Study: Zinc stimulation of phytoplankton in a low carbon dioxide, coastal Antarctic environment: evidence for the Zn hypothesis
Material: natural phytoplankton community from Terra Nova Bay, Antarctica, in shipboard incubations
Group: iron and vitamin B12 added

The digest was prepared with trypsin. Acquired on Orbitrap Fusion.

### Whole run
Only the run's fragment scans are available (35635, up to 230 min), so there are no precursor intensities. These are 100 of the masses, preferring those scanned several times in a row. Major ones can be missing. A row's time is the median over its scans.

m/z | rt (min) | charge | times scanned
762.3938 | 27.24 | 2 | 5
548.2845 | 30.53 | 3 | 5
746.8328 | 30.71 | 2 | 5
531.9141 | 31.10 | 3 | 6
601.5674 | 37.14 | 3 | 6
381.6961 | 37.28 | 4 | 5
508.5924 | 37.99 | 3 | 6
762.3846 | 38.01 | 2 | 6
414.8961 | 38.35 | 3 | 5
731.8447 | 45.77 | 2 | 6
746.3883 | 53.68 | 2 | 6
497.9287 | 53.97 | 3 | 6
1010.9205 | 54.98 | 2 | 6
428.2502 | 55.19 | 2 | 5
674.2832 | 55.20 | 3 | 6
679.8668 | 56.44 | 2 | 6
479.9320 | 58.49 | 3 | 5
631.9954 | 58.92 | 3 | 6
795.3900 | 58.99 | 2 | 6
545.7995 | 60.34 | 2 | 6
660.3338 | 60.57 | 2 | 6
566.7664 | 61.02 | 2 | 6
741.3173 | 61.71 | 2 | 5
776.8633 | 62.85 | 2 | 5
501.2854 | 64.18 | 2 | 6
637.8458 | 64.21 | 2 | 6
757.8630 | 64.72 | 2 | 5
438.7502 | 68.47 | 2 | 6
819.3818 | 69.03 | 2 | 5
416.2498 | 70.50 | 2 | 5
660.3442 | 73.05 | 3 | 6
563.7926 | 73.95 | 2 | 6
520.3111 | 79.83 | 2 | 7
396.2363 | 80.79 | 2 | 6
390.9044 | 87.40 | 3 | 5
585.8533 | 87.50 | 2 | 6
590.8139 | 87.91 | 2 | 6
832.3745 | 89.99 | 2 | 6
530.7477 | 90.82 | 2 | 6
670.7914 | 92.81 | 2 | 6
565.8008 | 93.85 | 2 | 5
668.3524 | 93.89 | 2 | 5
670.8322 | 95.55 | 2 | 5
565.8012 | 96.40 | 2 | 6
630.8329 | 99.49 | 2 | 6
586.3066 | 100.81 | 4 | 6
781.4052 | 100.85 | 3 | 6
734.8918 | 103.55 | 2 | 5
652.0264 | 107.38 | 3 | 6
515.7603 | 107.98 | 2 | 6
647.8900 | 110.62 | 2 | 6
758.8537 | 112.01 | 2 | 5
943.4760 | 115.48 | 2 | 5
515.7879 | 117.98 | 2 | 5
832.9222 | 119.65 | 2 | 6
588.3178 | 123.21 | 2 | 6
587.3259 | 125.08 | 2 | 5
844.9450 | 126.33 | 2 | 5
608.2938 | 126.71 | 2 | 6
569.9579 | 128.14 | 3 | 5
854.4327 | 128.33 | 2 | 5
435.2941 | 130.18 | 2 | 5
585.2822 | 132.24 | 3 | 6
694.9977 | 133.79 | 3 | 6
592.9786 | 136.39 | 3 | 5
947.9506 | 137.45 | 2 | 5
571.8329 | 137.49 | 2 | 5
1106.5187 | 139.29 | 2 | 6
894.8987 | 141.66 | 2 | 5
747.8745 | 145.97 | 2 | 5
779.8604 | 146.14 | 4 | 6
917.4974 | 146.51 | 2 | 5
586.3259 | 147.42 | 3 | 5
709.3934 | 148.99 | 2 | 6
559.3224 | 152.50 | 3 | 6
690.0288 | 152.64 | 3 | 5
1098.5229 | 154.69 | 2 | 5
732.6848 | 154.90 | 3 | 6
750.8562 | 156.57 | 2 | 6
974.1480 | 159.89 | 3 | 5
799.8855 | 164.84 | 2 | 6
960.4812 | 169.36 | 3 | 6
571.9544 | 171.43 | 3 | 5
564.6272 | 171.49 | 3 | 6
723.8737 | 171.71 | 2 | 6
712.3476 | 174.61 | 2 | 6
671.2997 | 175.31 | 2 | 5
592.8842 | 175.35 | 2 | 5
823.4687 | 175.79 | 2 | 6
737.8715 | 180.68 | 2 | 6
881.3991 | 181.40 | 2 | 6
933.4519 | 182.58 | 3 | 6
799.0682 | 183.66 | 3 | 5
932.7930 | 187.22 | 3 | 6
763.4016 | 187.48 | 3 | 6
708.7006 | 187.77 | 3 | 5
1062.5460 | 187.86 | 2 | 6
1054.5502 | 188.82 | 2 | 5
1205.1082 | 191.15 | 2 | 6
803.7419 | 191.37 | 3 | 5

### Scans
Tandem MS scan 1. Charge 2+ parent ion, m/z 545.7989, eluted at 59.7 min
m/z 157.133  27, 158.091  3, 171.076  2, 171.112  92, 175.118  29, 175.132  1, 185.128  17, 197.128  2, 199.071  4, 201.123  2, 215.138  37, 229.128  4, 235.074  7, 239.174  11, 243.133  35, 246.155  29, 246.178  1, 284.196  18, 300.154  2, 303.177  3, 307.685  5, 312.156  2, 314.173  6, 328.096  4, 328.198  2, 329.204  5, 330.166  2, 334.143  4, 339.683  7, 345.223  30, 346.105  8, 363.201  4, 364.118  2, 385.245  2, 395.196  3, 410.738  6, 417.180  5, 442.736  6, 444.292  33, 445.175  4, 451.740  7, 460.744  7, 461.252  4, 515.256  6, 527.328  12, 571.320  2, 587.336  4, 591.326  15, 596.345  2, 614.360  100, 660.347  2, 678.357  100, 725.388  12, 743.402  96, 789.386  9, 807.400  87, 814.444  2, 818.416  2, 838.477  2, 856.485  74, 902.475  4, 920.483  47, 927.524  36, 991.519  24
Leading candidate: VALESM[+15.9949]VVAR
P(correct): 99%
Peak labels:
m/z 614.360: y6-64
m/z 678.357: y6
m/z 743.402: y7-64
m/z 171.112: b2
m/z 807.400: y7
m/z 856.485: y8-64
m/z 920.483: y8
m/z 215.138: int(LE-28)
m/z 927.524: y9-64
m/z 243.133: int(LE)
m/z 444.292: y4
m/z 345.223: y3
m/z 175.118: y1
m/z 246.155: y2
m/z 157.133: int(AL-28)
m/z 991.519: y9
m/z 284.196: b3
m/z 185.128: int(AL)
m/z 591.326: y5
m/z 527.328: y5-64
m/z 789.386: y7-18
m/z 346.105: int(ESM[+15.9949]-18)
m/z 235.074: int(SM[+15.9949])
m/z 339.683: y6^2
m/z 451.740: y8-18^2
m/z 460.744: y8^2
m/z 314.173: int(ALE)
m/z 307.685: y6-64^2
m/z 334.143: int(SM[+15.9949]V)
m/z 229.128: y2-17
m/z 902.475: y8-18
m/z 395.196: y7-18^2
m/z 158.091: y1-17
m/z 328.198: y3-17
m/z 330.166: int(LES)
m/z 364.118: int(ESM[+15.9949])
m/z 660.347: y6-18
m/z 312.156: int(LES-18)

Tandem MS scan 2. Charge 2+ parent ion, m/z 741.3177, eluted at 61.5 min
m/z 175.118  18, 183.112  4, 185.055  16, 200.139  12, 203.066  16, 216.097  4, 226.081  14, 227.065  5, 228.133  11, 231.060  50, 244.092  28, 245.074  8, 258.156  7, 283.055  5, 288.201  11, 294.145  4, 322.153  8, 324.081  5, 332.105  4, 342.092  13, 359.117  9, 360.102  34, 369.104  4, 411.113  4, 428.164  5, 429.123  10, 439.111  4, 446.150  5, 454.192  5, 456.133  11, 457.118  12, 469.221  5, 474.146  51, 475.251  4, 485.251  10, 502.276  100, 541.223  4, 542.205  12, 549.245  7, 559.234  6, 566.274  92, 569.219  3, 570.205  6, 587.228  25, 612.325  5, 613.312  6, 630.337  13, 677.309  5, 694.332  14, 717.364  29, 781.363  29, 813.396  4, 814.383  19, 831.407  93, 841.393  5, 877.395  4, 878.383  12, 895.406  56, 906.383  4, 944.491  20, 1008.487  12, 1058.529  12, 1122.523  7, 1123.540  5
Leading candidate: DDENINSQPFM[+15.9949]R
P(correct): 99%
Peak labels:
m/z 502.276: y4-64
m/z 831.407: y7-64
m/z 566.274: y4
m/z 895.406: y7
m/z 474.146: b4
m/z 231.060: b2
m/z 360.102: b3
m/z 781.363: y6
m/z 717.364: y6-64
m/z 244.092: int(EN)
m/z 587.228: b5
m/z 944.491: y8-64
m/z 175.118: y1
m/z 203.066: a2
m/z 226.081: int(EN-18)
m/z 694.332: y5
m/z 630.337: y5-64
m/z 342.092: b3-18
m/z 1008.487: y8
m/z 457.118: b4-17
m/z 200.139: int(NI-28)
m/z 878.383: y7-17
m/z 1058.529: y9-64
m/z 228.133: int(NI)
m/z 456.133: b4-18
m/z 359.117: int(DEN)
m/z 322.153: y2
m/z 245.074: int(DE)
m/z 258.156: y2-64
m/z 549.245: y4-17
m/z 1122.523: y9
m/z 559.234: a5
m/z 570.205: b5-17
m/z 469.221: y3
m/z 677.309: y5-17
m/z 446.150: a4
m/z 227.065: int(DE-18)
m/z 877.395: y7-18
m/z 216.097: int(SQ)
m/z 332.105: a3
m/z 569.219: b5-18

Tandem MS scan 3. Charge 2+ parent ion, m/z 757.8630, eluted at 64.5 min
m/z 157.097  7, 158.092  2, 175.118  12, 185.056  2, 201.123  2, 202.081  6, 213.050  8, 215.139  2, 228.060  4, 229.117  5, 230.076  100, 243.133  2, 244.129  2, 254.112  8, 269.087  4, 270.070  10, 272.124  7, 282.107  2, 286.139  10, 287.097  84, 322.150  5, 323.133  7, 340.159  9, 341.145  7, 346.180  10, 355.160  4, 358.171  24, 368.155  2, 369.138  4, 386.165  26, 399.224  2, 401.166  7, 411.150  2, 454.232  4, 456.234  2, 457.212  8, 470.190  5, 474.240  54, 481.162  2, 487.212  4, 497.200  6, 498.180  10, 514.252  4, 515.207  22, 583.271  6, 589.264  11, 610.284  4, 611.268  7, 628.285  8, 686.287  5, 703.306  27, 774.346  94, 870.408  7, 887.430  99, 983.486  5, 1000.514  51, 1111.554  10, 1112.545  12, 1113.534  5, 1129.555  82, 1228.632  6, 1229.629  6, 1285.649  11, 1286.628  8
Leading candidate: NDGVEIIANDQGNR
P(correct): 99%
Peak labels:
m/z 230.076: b2
m/z 887.430: y8
m/z 774.346: y7
m/z 287.097: b3
m/z 1129.555: y10
m/z 474.240: y4
m/z 1000.514: y9
m/z 703.306: y6
m/z 386.165: b4
m/z 358.171: a4
m/z 515.207: b5
m/z 175.118: y1
m/z 589.264: y5
m/z 1285.649: y12
m/z 1111.554: y10-18
m/z 286.139: int(GVE)
m/z 498.180: b5-17
m/z 346.180: y3
m/z 270.070: b3-17
m/z 628.285: b6
m/z 457.212: y4-17
m/z 213.050: b2-17
m/z 870.408: y8-17
m/z 157.097: int(GV)
m/z 611.268: b6-17
m/z 401.166: int(DGVE)
m/z 272.124: int(DGV)
m/z 497.200: b5-18
m/z 202.081: a2
m/z 1229.629: y11 M+1
m/z 1228.632: y11
m/z 686.287: y6-17
m/z 983.486: y9-17
m/z 229.117: int(VE)
m/z 610.284: b6-18
m/z 269.087: b3-18
m/z 369.138: b4-17
m/z 487.212: a5
m/z 243.133: int(EI)
m/z 399.224: int(GVEI)
m/z 215.139: int(EI-28)
m/z 368.155: b4-18
m/z 158.092: y1-17
m/z 201.123: int(VE-28)

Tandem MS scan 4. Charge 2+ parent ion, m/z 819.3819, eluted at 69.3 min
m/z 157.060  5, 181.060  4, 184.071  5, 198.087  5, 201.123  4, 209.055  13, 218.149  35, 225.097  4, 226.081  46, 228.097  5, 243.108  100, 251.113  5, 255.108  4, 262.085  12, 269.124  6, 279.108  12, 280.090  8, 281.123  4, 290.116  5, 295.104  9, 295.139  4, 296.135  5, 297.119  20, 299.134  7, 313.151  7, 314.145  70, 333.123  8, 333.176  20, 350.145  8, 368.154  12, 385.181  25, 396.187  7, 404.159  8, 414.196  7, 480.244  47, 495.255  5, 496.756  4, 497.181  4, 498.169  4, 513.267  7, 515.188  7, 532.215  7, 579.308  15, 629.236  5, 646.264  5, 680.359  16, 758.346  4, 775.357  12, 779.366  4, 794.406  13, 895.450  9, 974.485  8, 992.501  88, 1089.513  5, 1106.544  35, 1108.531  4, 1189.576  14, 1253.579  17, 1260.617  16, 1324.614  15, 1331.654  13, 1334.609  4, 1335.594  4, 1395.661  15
Leading candidate: NQAAM[+15.9949]NPTNTVFDAK
P(correct): 75%
Peak labels:
m/z 243.108: b2
m/z 992.501: y9
m/z 314.145: b3
m/z 480.244: y4
m/z 226.081: b2-17
m/z 218.149: y2
m/z 1106.544: y10
m/z 385.181: b4
m/z 333.176: y3
m/z 297.119: b3-17
m/z 1253.579: y11
m/z 1260.617: y12-64
m/z 680.359: y6
m/z 1395.661: y13
m/z 579.308: y5
m/z 1324.614: y12
m/z 1189.576: y11-64
m/z 1331.654: y13-64
m/z 794.406: y7
m/z 368.154: b4-17
m/z 262.085: int(M[+15.9949]N)
m/z 895.450: y8
m/z 404.159: int(AAM[+15.9949]N)
m/z 974.485: y9-18
m/z 333.123: int(AM[+15.9949]N)
m/z 414.196: int(PTNT)
m/z 313.151: int(NPT)
m/z 515.188: b5-17
m/z 513.267: int(PTNTV)
m/z 532.215: b5
m/z 296.135: b3-18
m/z 290.116: int(AAM[+15.9949])
m/z 646.264: b6
m/z 1089.513: y10-17
m/z 629.236: b6-17
m/z 295.139: int(NPT-18)
m/z 225.097: b2-18
m/z 496.756: y9^2
m/z 201.123: y2-17

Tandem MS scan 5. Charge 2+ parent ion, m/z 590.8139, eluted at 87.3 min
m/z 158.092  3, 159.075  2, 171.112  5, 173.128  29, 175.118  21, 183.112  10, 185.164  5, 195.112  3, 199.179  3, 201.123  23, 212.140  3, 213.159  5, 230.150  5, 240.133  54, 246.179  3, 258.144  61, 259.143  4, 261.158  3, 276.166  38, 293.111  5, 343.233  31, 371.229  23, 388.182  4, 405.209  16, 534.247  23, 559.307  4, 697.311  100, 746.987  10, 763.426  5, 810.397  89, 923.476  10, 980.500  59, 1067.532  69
Leading candidate: ISGLIYEETR
P(correct): 99%
Peak labels:
m/z 697.311: y5
m/z 810.397: y6
m/z 1067.532: y9
m/z 258.144: b3
m/z 980.500: y8
m/z 240.133: b3-18
m/z 276.166: y2
m/z 343.233: a4
m/z 173.128: a2
m/z 371.229: b4
m/z 534.247: y4
m/z 201.123: b2
m/z 175.118: y1
m/z 405.209: y3
m/z 183.112: b2-18
m/z 923.476: y7
m/z 230.150: a3
m/z 293.111: int(YE)
m/z 171.112: int(GL)
m/z 259.143: y2-17
m/z 388.182: y3-17
m/z 158.092: y1-17

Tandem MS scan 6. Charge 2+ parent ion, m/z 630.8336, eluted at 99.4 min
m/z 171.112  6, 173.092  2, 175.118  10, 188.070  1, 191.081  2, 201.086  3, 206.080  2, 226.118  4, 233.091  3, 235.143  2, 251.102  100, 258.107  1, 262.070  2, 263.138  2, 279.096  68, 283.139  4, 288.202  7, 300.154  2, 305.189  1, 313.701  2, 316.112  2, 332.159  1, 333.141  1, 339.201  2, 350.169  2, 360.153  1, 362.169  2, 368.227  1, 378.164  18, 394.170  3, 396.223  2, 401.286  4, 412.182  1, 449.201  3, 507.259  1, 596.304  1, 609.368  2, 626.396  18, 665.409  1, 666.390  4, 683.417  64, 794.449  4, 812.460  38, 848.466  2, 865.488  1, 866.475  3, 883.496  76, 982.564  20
Leading candidate: DYVAEGPQILR
P(correct): 99%
Peak labels:
m/z 251.102: a2
m/z 883.496: y8
m/z 279.096: b2
m/z 683.417: y6
m/z 812.460: y7
m/z 982.564: y9
m/z 626.396: y5
m/z 378.164: b3
m/z 175.118: y1
m/z 288.202: y2
m/z 171.112: int(VA)
m/z 283.139: int(GPQ)
m/z 226.118: int(PQ)
m/z 666.390: y6-17
m/z 401.286: y3
m/z 794.449: y7-18
m/z 449.201: b4
m/z 201.086: int(AE)
m/z 866.475: y8-17
m/z 235.143: int(YV-28)
m/z 339.201: int(PQI)
m/z 263.138: int(YV)
m/z 396.223: int(GPQI)
m/z 300.154: int(VAE)
m/z 609.368: y5-17
m/z 350.169: a3
m/z 173.092: int(AE-28)
m/z 313.701: y5^2
m/z 360.153: b3-18
m/z 258.107: int(AEG)
m/z 865.488: y8-18
m/z 412.182: int(EGPQ)
m/z 305.189: y5-17^2

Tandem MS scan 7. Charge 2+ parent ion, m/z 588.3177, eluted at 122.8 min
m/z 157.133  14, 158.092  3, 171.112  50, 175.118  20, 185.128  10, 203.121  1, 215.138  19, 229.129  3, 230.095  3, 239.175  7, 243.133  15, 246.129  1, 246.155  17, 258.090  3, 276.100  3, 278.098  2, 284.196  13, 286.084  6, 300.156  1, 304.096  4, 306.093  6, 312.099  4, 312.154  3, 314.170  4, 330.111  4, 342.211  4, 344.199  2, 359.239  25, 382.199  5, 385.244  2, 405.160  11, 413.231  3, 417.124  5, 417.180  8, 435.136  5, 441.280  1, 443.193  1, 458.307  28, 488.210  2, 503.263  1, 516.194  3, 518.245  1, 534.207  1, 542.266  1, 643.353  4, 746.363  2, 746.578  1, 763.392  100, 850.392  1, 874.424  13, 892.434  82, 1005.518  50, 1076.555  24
Leading candidate: VALEC[+71.0371]MVLAR
P(correct): 75%
Peak labels:
m/z 763.392: y6
m/z 892.434: y7
m/z 171.112: b2
m/z 1005.518: y8
m/z 458.307: y4
m/z 359.239: y3
m/z 1076.555: y9
m/z 175.118: y1
m/z 215.138: int(LE-28)
m/z 246.155: y2
m/z 243.133: int(LE)
m/z 157.133: int(AL-28)
m/z 284.196: b3
m/z 874.424: y7-18
m/z 405.160: int(C[+71.0371]MV)
m/z 185.128: int(AL)
m/z 417.180: int(LEC[+71.0371])
m/z 306.093: int(C[+71.0371]M)
m/z 286.084: int(EC[+71.0371]-18)
m/z 417.124: int(EC[+71.0371]M-18)
m/z 435.136: int(EC[+71.0371]M)
m/z 382.199: y6^2
m/z 304.096: int(EC[+71.0371])
m/z 342.211: y3-17
m/z 314.170: int(ALE)
m/z 158.092: y1-17
m/z 229.129: y2-17
m/z 276.100: int(EC[+71.0371]-28)
m/z 746.363: y6-17
m/z 278.098: int(C[+71.0371]M-28)
m/z 344.199: int(MVL)
m/z 503.263: y8^2
m/z 518.245: int(C[+71.0371]MVL)
m/z 441.280: y4-17
m/z 534.207: int(EC[+71.0371]MV)

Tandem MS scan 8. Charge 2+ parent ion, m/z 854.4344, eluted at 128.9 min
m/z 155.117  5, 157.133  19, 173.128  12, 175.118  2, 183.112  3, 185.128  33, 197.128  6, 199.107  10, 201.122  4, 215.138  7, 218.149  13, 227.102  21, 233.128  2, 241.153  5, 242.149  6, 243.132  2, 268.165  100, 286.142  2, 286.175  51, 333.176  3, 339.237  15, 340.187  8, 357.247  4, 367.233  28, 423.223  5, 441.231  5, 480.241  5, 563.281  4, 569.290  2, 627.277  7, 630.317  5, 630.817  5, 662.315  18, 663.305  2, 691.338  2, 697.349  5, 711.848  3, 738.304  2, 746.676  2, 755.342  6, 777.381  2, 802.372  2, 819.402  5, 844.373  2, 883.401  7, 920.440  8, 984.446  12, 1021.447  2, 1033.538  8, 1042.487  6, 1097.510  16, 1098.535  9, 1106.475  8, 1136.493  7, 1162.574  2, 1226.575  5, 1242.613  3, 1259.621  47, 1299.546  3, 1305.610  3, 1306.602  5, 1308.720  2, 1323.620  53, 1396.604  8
Leading candidate: ALTVPELTQQM[+15.9949]FDAK
P(correct): 99%
Peak labels:
m/z 268.165: b3-18
m/z 1323.620: y11
m/z 286.175: b3
m/z 1259.621: y11-64
m/z 185.128: b2
m/z 367.233: b4-18
m/z 227.102: int(PE)
m/z 157.133: a2
m/z 662.315: y11^2
m/z 218.149: y2
m/z 984.446: y8
m/z 199.107: int(PE-28)
m/z 340.187: int(PEL)
m/z 920.440: y8-64
m/z 627.277: y5
m/z 883.401: y7
m/z 215.138: int(LT)
m/z 755.342: y6
m/z 197.128: int(VP)
m/z 1306.602: y11-17
m/z 480.241: y4
m/z 1226.575: y10
m/z 819.402: y7-64
m/z 630.817: y11-64^2 M+1
m/z 630.317: y11-64^2
m/z 697.349: int(PELTQQ)
m/z 441.231: int(PELT)
m/z 201.122: y2-17
m/z 563.281: y5-64
m/z 333.176: y3
m/z 711.848: y12^2
m/z 1305.610: y11-18
m/z 1162.574: y10-64
m/z 569.290: int(PELTQ)
m/z 691.338: y6-64
m/z 243.132: int(EL)
m/z 738.304: y6-17

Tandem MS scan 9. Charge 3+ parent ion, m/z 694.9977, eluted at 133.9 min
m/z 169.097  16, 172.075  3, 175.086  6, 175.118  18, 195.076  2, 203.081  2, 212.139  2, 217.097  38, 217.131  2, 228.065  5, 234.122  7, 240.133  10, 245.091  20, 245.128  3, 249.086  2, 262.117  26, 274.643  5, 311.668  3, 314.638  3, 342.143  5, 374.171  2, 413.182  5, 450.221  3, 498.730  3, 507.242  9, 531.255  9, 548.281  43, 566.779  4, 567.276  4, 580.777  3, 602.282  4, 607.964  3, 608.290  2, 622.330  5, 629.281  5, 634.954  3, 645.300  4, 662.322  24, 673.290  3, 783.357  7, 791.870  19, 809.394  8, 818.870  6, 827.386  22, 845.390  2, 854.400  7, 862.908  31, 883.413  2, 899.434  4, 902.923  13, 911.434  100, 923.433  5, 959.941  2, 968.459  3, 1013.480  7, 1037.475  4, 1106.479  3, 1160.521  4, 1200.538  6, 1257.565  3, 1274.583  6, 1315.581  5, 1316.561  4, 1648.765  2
Leading candidate: FNPAAPR[+14.0157]DYNNFNPFER
P(correct): 55%
Other possibilities: FNPAAPRD[+14.0157]YNNFNPFER - 35%
Peak labels, assuming the first:
m/z 911.434: y15^2
m/z 548.281: y4
m/z 862.908: y14^2
m/z 262.117: b2
m/z 662.322: y5
m/z 827.386: y13^2
m/z 245.091: b2-17
m/z 791.870: y12^2
m/z 175.118: y1
m/z 169.097: int(PA)
m/z 902.923: y15-17^2
m/z 240.133: int(PAA)
m/z 531.255: y4-17
m/z 809.394: y6
m/z 234.122: a2
m/z 783.357: y12-17^2
m/z 854.400: y14-17^2
m/z 818.870: y13-17^2
m/z 1200.538: y9
m/z 1274.583: b11
m/z 629.281: b11-17^2
m/z 622.330: int(PAAPR[+14.0157]D)
m/z 413.182: b4-17
m/z 923.433: y7
m/z 342.143: b3-17
m/z 274.643: y4^2
m/z 645.300: y5-17
m/z 1037.475: y8
m/z 1257.565: b11-17
m/z 968.459: y16^2
m/z 580.777: b10^2
m/z 245.128: int(PF)
m/z 217.131: int(PF-28)
m/z 374.171: int(PFE)
m/z 959.941: y16-17^2

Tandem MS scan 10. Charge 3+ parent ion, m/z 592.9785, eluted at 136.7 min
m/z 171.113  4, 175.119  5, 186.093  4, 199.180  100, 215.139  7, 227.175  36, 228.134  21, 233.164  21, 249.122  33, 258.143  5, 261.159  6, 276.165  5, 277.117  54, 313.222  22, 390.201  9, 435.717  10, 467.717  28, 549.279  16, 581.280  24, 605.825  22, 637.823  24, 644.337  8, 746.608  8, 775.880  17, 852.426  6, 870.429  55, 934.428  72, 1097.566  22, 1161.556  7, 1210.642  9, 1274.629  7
Leading candidate: LLFELGGIPEREM[+15.9949]EK
P(correct): 90%
Peak labels:
m/z 199.180: a2
m/z 934.428: y7
m/z 870.429: y7-64
m/z 277.117: int(FE)
m/z 227.175: b2
m/z 249.122: int(FE-28)
m/z 467.717: y7^2
m/z 581.280: y10^2
m/z 637.823: y11^2
m/z 605.825: y11-64^2
m/z 233.164: int(LF-28)
m/z 228.134: int(LGG)
m/z 775.880: y13^2
m/z 549.279: y10-64^2
m/z 435.717: y7-64^2
m/z 1210.642: y11-64
m/z 390.201: int(LFE)
m/z 644.337: y5-64
m/z 1274.629: y11
m/z 1161.556: y10
m/z 261.159: int(LF)
m/z 258.143: y2-18
m/z 171.113: int(LG)

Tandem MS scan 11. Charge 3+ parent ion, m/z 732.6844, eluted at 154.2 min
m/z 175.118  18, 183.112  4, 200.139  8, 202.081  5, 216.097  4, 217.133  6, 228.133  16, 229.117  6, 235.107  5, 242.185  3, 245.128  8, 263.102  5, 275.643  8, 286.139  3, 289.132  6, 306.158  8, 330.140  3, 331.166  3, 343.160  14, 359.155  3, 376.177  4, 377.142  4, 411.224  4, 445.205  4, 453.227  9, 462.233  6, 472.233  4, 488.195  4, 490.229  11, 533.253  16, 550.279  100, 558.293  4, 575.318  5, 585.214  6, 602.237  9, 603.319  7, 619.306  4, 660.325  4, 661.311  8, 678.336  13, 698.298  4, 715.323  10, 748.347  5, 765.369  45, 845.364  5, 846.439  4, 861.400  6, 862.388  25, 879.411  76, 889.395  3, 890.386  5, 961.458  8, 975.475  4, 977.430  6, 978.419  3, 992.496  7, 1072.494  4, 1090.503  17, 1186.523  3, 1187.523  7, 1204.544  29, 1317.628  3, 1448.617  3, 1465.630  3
Leading candidate: GGLDFLKDDENINSQPFMR
P(correct): 99%
Peak labels:
m/z 550.279: y4
m/z 879.411: y7
m/z 765.369: y6
m/z 1204.544: b11
m/z 862.388: y7-17
m/z 175.118: y1
m/z 1090.503: b10
m/z 533.253: y4-17
m/z 228.133: b3
m/z 343.160: b4
m/z 678.336: y5
m/z 490.229: b5
m/z 453.227: y3
m/z 275.643: y4^2
m/z 661.311: y5-17
m/z 245.128: int(PF)
m/z 961.458: b9
m/z 200.139: a3
m/z 306.158: y2
m/z 992.496: y8
m/z 1187.523: b11-17
m/z 462.233: a5
m/z 861.400: y7-18
m/z 229.117: int(LD)
m/z 217.133: int(PF-28)
m/z 289.132: y2-17
m/z 235.107: int(DF-28)
m/z 263.102: int(DF)
m/z 202.081: int(NS)
m/z 748.347: y6-17
m/z 975.475: y8-17
m/z 1072.494: b10-18
m/z 216.097: int(SQ)
m/z 846.439: b8
m/z 472.233: b9-18^2
m/z 488.195: int(KDDE)
m/z 359.155: int(KDD)
m/z 1186.523: b11-18
m/z 242.185: int(LK)
m/z 1465.630: y12
m/z 286.139: int(GLD)
m/z 1317.628: b12
m/z 1448.617: y12-17
m/z 330.140: int(NSQ)

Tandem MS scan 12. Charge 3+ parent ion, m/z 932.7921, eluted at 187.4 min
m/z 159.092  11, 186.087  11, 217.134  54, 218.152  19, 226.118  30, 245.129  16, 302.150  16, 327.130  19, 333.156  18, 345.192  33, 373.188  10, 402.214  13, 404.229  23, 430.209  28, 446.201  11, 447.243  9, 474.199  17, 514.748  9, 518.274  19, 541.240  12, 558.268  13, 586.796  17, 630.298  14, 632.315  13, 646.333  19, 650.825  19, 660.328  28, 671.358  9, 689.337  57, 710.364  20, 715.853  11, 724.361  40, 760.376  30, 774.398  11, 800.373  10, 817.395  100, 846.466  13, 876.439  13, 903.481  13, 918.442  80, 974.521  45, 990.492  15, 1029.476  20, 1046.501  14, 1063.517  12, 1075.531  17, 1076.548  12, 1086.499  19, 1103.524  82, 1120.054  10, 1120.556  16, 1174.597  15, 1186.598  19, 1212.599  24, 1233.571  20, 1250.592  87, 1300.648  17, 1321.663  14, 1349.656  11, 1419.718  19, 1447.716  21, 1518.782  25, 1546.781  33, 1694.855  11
Leading candidate: AGPFGQLFRPDNFVFGQTGAGNNWAK
P(correct): 99%
Peak labels:
m/z 817.395: y8
m/z 1250.592: y12
m/z 1103.524: y11
m/z 918.442: y9
m/z 689.337: y6
m/z 217.134: int(PF-28)
m/z 974.521: b9
m/z 724.361: b13^2
m/z 345.192: a4
m/z 1546.781: b14
m/z 760.376: y7
m/z 226.118: b3
m/z 430.209: b5
m/z 1518.782: a14
m/z 1212.599: y22^2
m/z 404.229: y3
m/z 1447.716: b13
m/z 1233.571: y12-17
m/z 1029.476: y10-17
m/z 327.130: int(PDN)
m/z 1086.499: y11-17
m/z 1186.598: b11
m/z 650.825: b12^2
m/z 518.274: y4
m/z 1419.718: a13
m/z 218.152: y2
m/z 333.156: int(FGQ)
m/z 1300.648: b12
m/z 474.199: int(PDNF)
m/z 302.150: int(GPF)
m/z 1120.556: y20^2 M+1
m/z 245.129: int(PF)
m/z 990.492: b18^2
m/z 1046.501: y10
m/z 558.268: b6
m/z 402.214: a5
m/z 632.315: y5
m/z 1063.517: y19^2
m/z 541.240: b6-17
m/z 186.087: int(GQ)
m/z 1349.656: y13
m/z 159.092: immonium W
m/z 715.853: b13-17^2
m/z 373.188: b4
m/z 800.373: y8-17
m/z 1120.054: y20^2
m/z 671.358: b7
m/z 514.748: y10-18^2

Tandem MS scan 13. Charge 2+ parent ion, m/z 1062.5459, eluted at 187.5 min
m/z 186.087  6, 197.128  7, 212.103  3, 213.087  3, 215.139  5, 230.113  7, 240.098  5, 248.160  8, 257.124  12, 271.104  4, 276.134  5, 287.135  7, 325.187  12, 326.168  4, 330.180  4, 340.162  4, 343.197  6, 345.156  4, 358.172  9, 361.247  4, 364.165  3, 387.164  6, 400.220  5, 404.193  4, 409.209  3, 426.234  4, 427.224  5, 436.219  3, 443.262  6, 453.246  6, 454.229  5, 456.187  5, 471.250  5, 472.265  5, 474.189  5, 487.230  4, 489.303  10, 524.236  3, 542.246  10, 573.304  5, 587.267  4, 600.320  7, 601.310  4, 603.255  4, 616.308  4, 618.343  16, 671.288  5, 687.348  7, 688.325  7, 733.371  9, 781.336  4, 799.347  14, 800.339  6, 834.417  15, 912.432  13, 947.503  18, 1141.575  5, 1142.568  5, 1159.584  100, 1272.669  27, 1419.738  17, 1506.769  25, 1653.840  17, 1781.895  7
Leading candidate: LTQGAFSFLPDLTDEQITK
P(correct): 99%
Peak labels:
m/z 1159.584: y10
m/z 1272.669: y11
m/z 947.503: y8
m/z 1653.840: y14
m/z 1419.738: y12
m/z 618.343: y5
m/z 834.417: y7
m/z 325.187: b3-18
m/z 257.124: int(QGA)
m/z 542.246: int(PDLTD)
m/z 489.303: y4
m/z 733.371: y6
m/z 358.172: int(TQGA)
m/z 248.160: y2
m/z 197.128: b2-18
m/z 230.113: int(TQ)
m/z 600.320: b6-18
m/z 1781.895: y16
m/z 688.325: b7-17
m/z 687.348: b7-18
m/z 287.135: int(TQG)
m/z 453.246: b5-18
m/z 186.087: int(QG)
m/z 343.197: b3
m/z 400.220: b4
m/z 454.229: b5-17
m/z 671.288: int(PDLTDE)
m/z 276.134: int(GAF)
m/z 215.139: b2
m/z 1142.568: y10-17
m/z 1141.575: y10-18
m/z 361.247: y3
m/z 326.168: b3-17
m/z 404.193: int(QGAF)
m/z 213.087: int(PD)
m/z 212.103: int(TQ-18)

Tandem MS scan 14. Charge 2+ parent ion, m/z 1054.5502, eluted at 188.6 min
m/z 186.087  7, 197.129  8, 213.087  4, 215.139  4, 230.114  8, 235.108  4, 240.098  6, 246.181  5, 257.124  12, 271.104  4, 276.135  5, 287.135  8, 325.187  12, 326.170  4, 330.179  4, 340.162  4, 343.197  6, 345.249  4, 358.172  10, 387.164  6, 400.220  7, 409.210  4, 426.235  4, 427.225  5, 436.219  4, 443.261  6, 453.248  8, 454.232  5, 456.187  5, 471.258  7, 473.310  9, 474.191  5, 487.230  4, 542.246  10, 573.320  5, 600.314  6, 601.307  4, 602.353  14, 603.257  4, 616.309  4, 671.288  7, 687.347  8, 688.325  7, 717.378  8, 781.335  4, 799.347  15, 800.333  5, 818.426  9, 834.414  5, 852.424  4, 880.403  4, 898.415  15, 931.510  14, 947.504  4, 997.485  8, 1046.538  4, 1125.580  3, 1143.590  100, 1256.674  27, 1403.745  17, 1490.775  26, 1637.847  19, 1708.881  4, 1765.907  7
Leading candidate: LTQGAFSFLPDLTDEQVVK
P(correct): 75%
Peak labels:
m/z 1143.590: y10
m/z 1256.674: y11
m/z 1490.775: y13
m/z 1637.847: y14
m/z 1403.745: y12
m/z 602.353: y5
m/z 931.510: y8
m/z 257.124: int(QGA)
m/z 325.187: b3-18
m/z 542.246: int(PDLTD)
m/z 358.172: int(TQGA)
m/z 818.426: y7
m/z 473.310: y4
m/z 287.135: int(TQG)
m/z 717.378: y6
m/z 230.114: int(TQ)
m/z 197.129: b2-18
m/z 687.347: b7-18
m/z 453.248: b5-18
m/z 688.325: b7-17
m/z 1765.907: y16
m/z 671.288: int(PDLTDE)
m/z 186.087: int(QG)
m/z 471.258: b5
m/z 400.220: b4
m/z 443.261: a5
m/z 600.314: b6-18
m/z 343.197: b3
m/z 454.232: b5-17
m/z 834.414: b8-18
m/z 246.181: y2
m/z 276.135: int(GAF)
m/z 1046.538: y9
m/z 215.139: b2
m/z 213.087: int(PD)
m/z 326.170: b3-17
m/z 345.249: y3
m/z 235.108: int(FS)
m/z 852.424: b8
m/z 1708.881: y15
m/z 947.504: b9-18
m/z 1125.580: y10-18

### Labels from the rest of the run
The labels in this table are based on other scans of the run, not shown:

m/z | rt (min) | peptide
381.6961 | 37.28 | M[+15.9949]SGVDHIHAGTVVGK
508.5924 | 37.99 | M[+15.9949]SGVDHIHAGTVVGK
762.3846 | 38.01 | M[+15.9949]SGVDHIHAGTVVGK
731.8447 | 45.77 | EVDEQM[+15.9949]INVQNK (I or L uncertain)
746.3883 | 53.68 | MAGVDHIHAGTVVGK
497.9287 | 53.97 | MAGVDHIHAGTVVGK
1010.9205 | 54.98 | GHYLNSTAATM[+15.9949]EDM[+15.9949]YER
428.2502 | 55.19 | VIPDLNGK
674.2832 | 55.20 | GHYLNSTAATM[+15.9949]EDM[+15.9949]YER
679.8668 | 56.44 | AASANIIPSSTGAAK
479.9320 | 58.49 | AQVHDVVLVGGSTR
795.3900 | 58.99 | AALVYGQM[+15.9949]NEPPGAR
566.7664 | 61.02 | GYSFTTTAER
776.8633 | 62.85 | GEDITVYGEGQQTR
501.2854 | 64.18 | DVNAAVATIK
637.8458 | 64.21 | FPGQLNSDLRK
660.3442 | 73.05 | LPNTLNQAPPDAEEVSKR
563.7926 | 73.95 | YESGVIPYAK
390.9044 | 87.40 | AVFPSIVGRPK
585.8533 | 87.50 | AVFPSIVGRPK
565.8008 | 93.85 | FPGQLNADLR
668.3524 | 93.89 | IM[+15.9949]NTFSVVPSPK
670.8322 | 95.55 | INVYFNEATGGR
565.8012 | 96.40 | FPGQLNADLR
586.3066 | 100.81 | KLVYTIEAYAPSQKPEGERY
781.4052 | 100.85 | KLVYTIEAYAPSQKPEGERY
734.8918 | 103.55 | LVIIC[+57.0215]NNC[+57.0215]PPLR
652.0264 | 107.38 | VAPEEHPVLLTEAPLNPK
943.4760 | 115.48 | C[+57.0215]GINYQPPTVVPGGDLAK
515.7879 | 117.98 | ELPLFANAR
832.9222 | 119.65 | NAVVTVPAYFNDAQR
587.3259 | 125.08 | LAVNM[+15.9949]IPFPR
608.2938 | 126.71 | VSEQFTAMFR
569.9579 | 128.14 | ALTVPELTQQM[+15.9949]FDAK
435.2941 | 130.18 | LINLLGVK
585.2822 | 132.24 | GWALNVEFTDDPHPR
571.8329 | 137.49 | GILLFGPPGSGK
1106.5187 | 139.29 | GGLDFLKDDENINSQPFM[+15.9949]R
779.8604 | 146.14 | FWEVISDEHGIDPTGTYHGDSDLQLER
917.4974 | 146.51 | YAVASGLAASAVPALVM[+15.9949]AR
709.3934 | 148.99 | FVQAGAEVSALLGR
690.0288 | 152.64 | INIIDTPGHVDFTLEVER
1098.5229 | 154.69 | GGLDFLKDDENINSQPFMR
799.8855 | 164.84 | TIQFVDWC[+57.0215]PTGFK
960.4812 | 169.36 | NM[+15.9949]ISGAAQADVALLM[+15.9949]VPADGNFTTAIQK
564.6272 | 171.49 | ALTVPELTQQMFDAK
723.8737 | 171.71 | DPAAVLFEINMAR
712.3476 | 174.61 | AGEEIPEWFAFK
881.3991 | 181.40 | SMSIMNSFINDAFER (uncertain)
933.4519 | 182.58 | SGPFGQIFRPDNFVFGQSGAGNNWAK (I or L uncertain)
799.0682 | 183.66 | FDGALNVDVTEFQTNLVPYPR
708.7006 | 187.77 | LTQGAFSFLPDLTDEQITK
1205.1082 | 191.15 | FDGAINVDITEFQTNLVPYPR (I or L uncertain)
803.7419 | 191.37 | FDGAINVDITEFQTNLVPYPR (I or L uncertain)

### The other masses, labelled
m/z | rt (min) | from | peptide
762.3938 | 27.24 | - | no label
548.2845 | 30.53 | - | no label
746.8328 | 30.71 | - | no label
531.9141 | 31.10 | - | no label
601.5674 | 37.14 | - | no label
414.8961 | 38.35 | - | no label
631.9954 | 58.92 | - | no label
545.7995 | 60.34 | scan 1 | VALESM[+15.9949]VVAR
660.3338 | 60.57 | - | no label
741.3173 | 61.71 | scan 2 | DDENINSQPFM[+15.9949]R
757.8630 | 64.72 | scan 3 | NDGVEIIANDQGNR
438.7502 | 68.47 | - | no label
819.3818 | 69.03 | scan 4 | NQAAM[+15.9949]NPTNTVFDAK (uncertain)
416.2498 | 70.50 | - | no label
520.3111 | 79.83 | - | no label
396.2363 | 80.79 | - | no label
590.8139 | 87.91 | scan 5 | ISGLIYEETR
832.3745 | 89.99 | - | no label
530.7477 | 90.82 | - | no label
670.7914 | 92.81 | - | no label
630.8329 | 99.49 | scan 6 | DYVAEGPQILR
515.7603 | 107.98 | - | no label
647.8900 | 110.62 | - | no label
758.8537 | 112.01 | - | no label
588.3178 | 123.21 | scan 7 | VALEC[+71.0371]MVLAR (uncertain)
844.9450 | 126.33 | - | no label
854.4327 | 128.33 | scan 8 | ALTVPELTQQM[+15.9949]FDAK
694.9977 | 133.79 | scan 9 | FNPAAPR[+14.0157]DYNNFNPFER (site uncertain)
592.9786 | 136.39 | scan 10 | LLFELGGIPEREM[+15.9949]EK
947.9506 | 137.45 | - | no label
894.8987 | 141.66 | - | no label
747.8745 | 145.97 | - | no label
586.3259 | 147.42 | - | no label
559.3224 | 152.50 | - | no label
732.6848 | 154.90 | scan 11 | GGLDFLKDDENINSQPFMR
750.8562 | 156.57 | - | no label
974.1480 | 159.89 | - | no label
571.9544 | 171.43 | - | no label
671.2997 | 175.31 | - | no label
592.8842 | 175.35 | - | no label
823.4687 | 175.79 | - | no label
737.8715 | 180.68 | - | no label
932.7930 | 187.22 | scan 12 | AGPFGQLFRPDNFVFGQTGAGNNWAK
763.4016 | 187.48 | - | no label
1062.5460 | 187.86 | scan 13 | LTQGAFSFLPDLTDEQITK
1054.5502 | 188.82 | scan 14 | LTQGAFSFLPDLTDEQVVK (uncertain)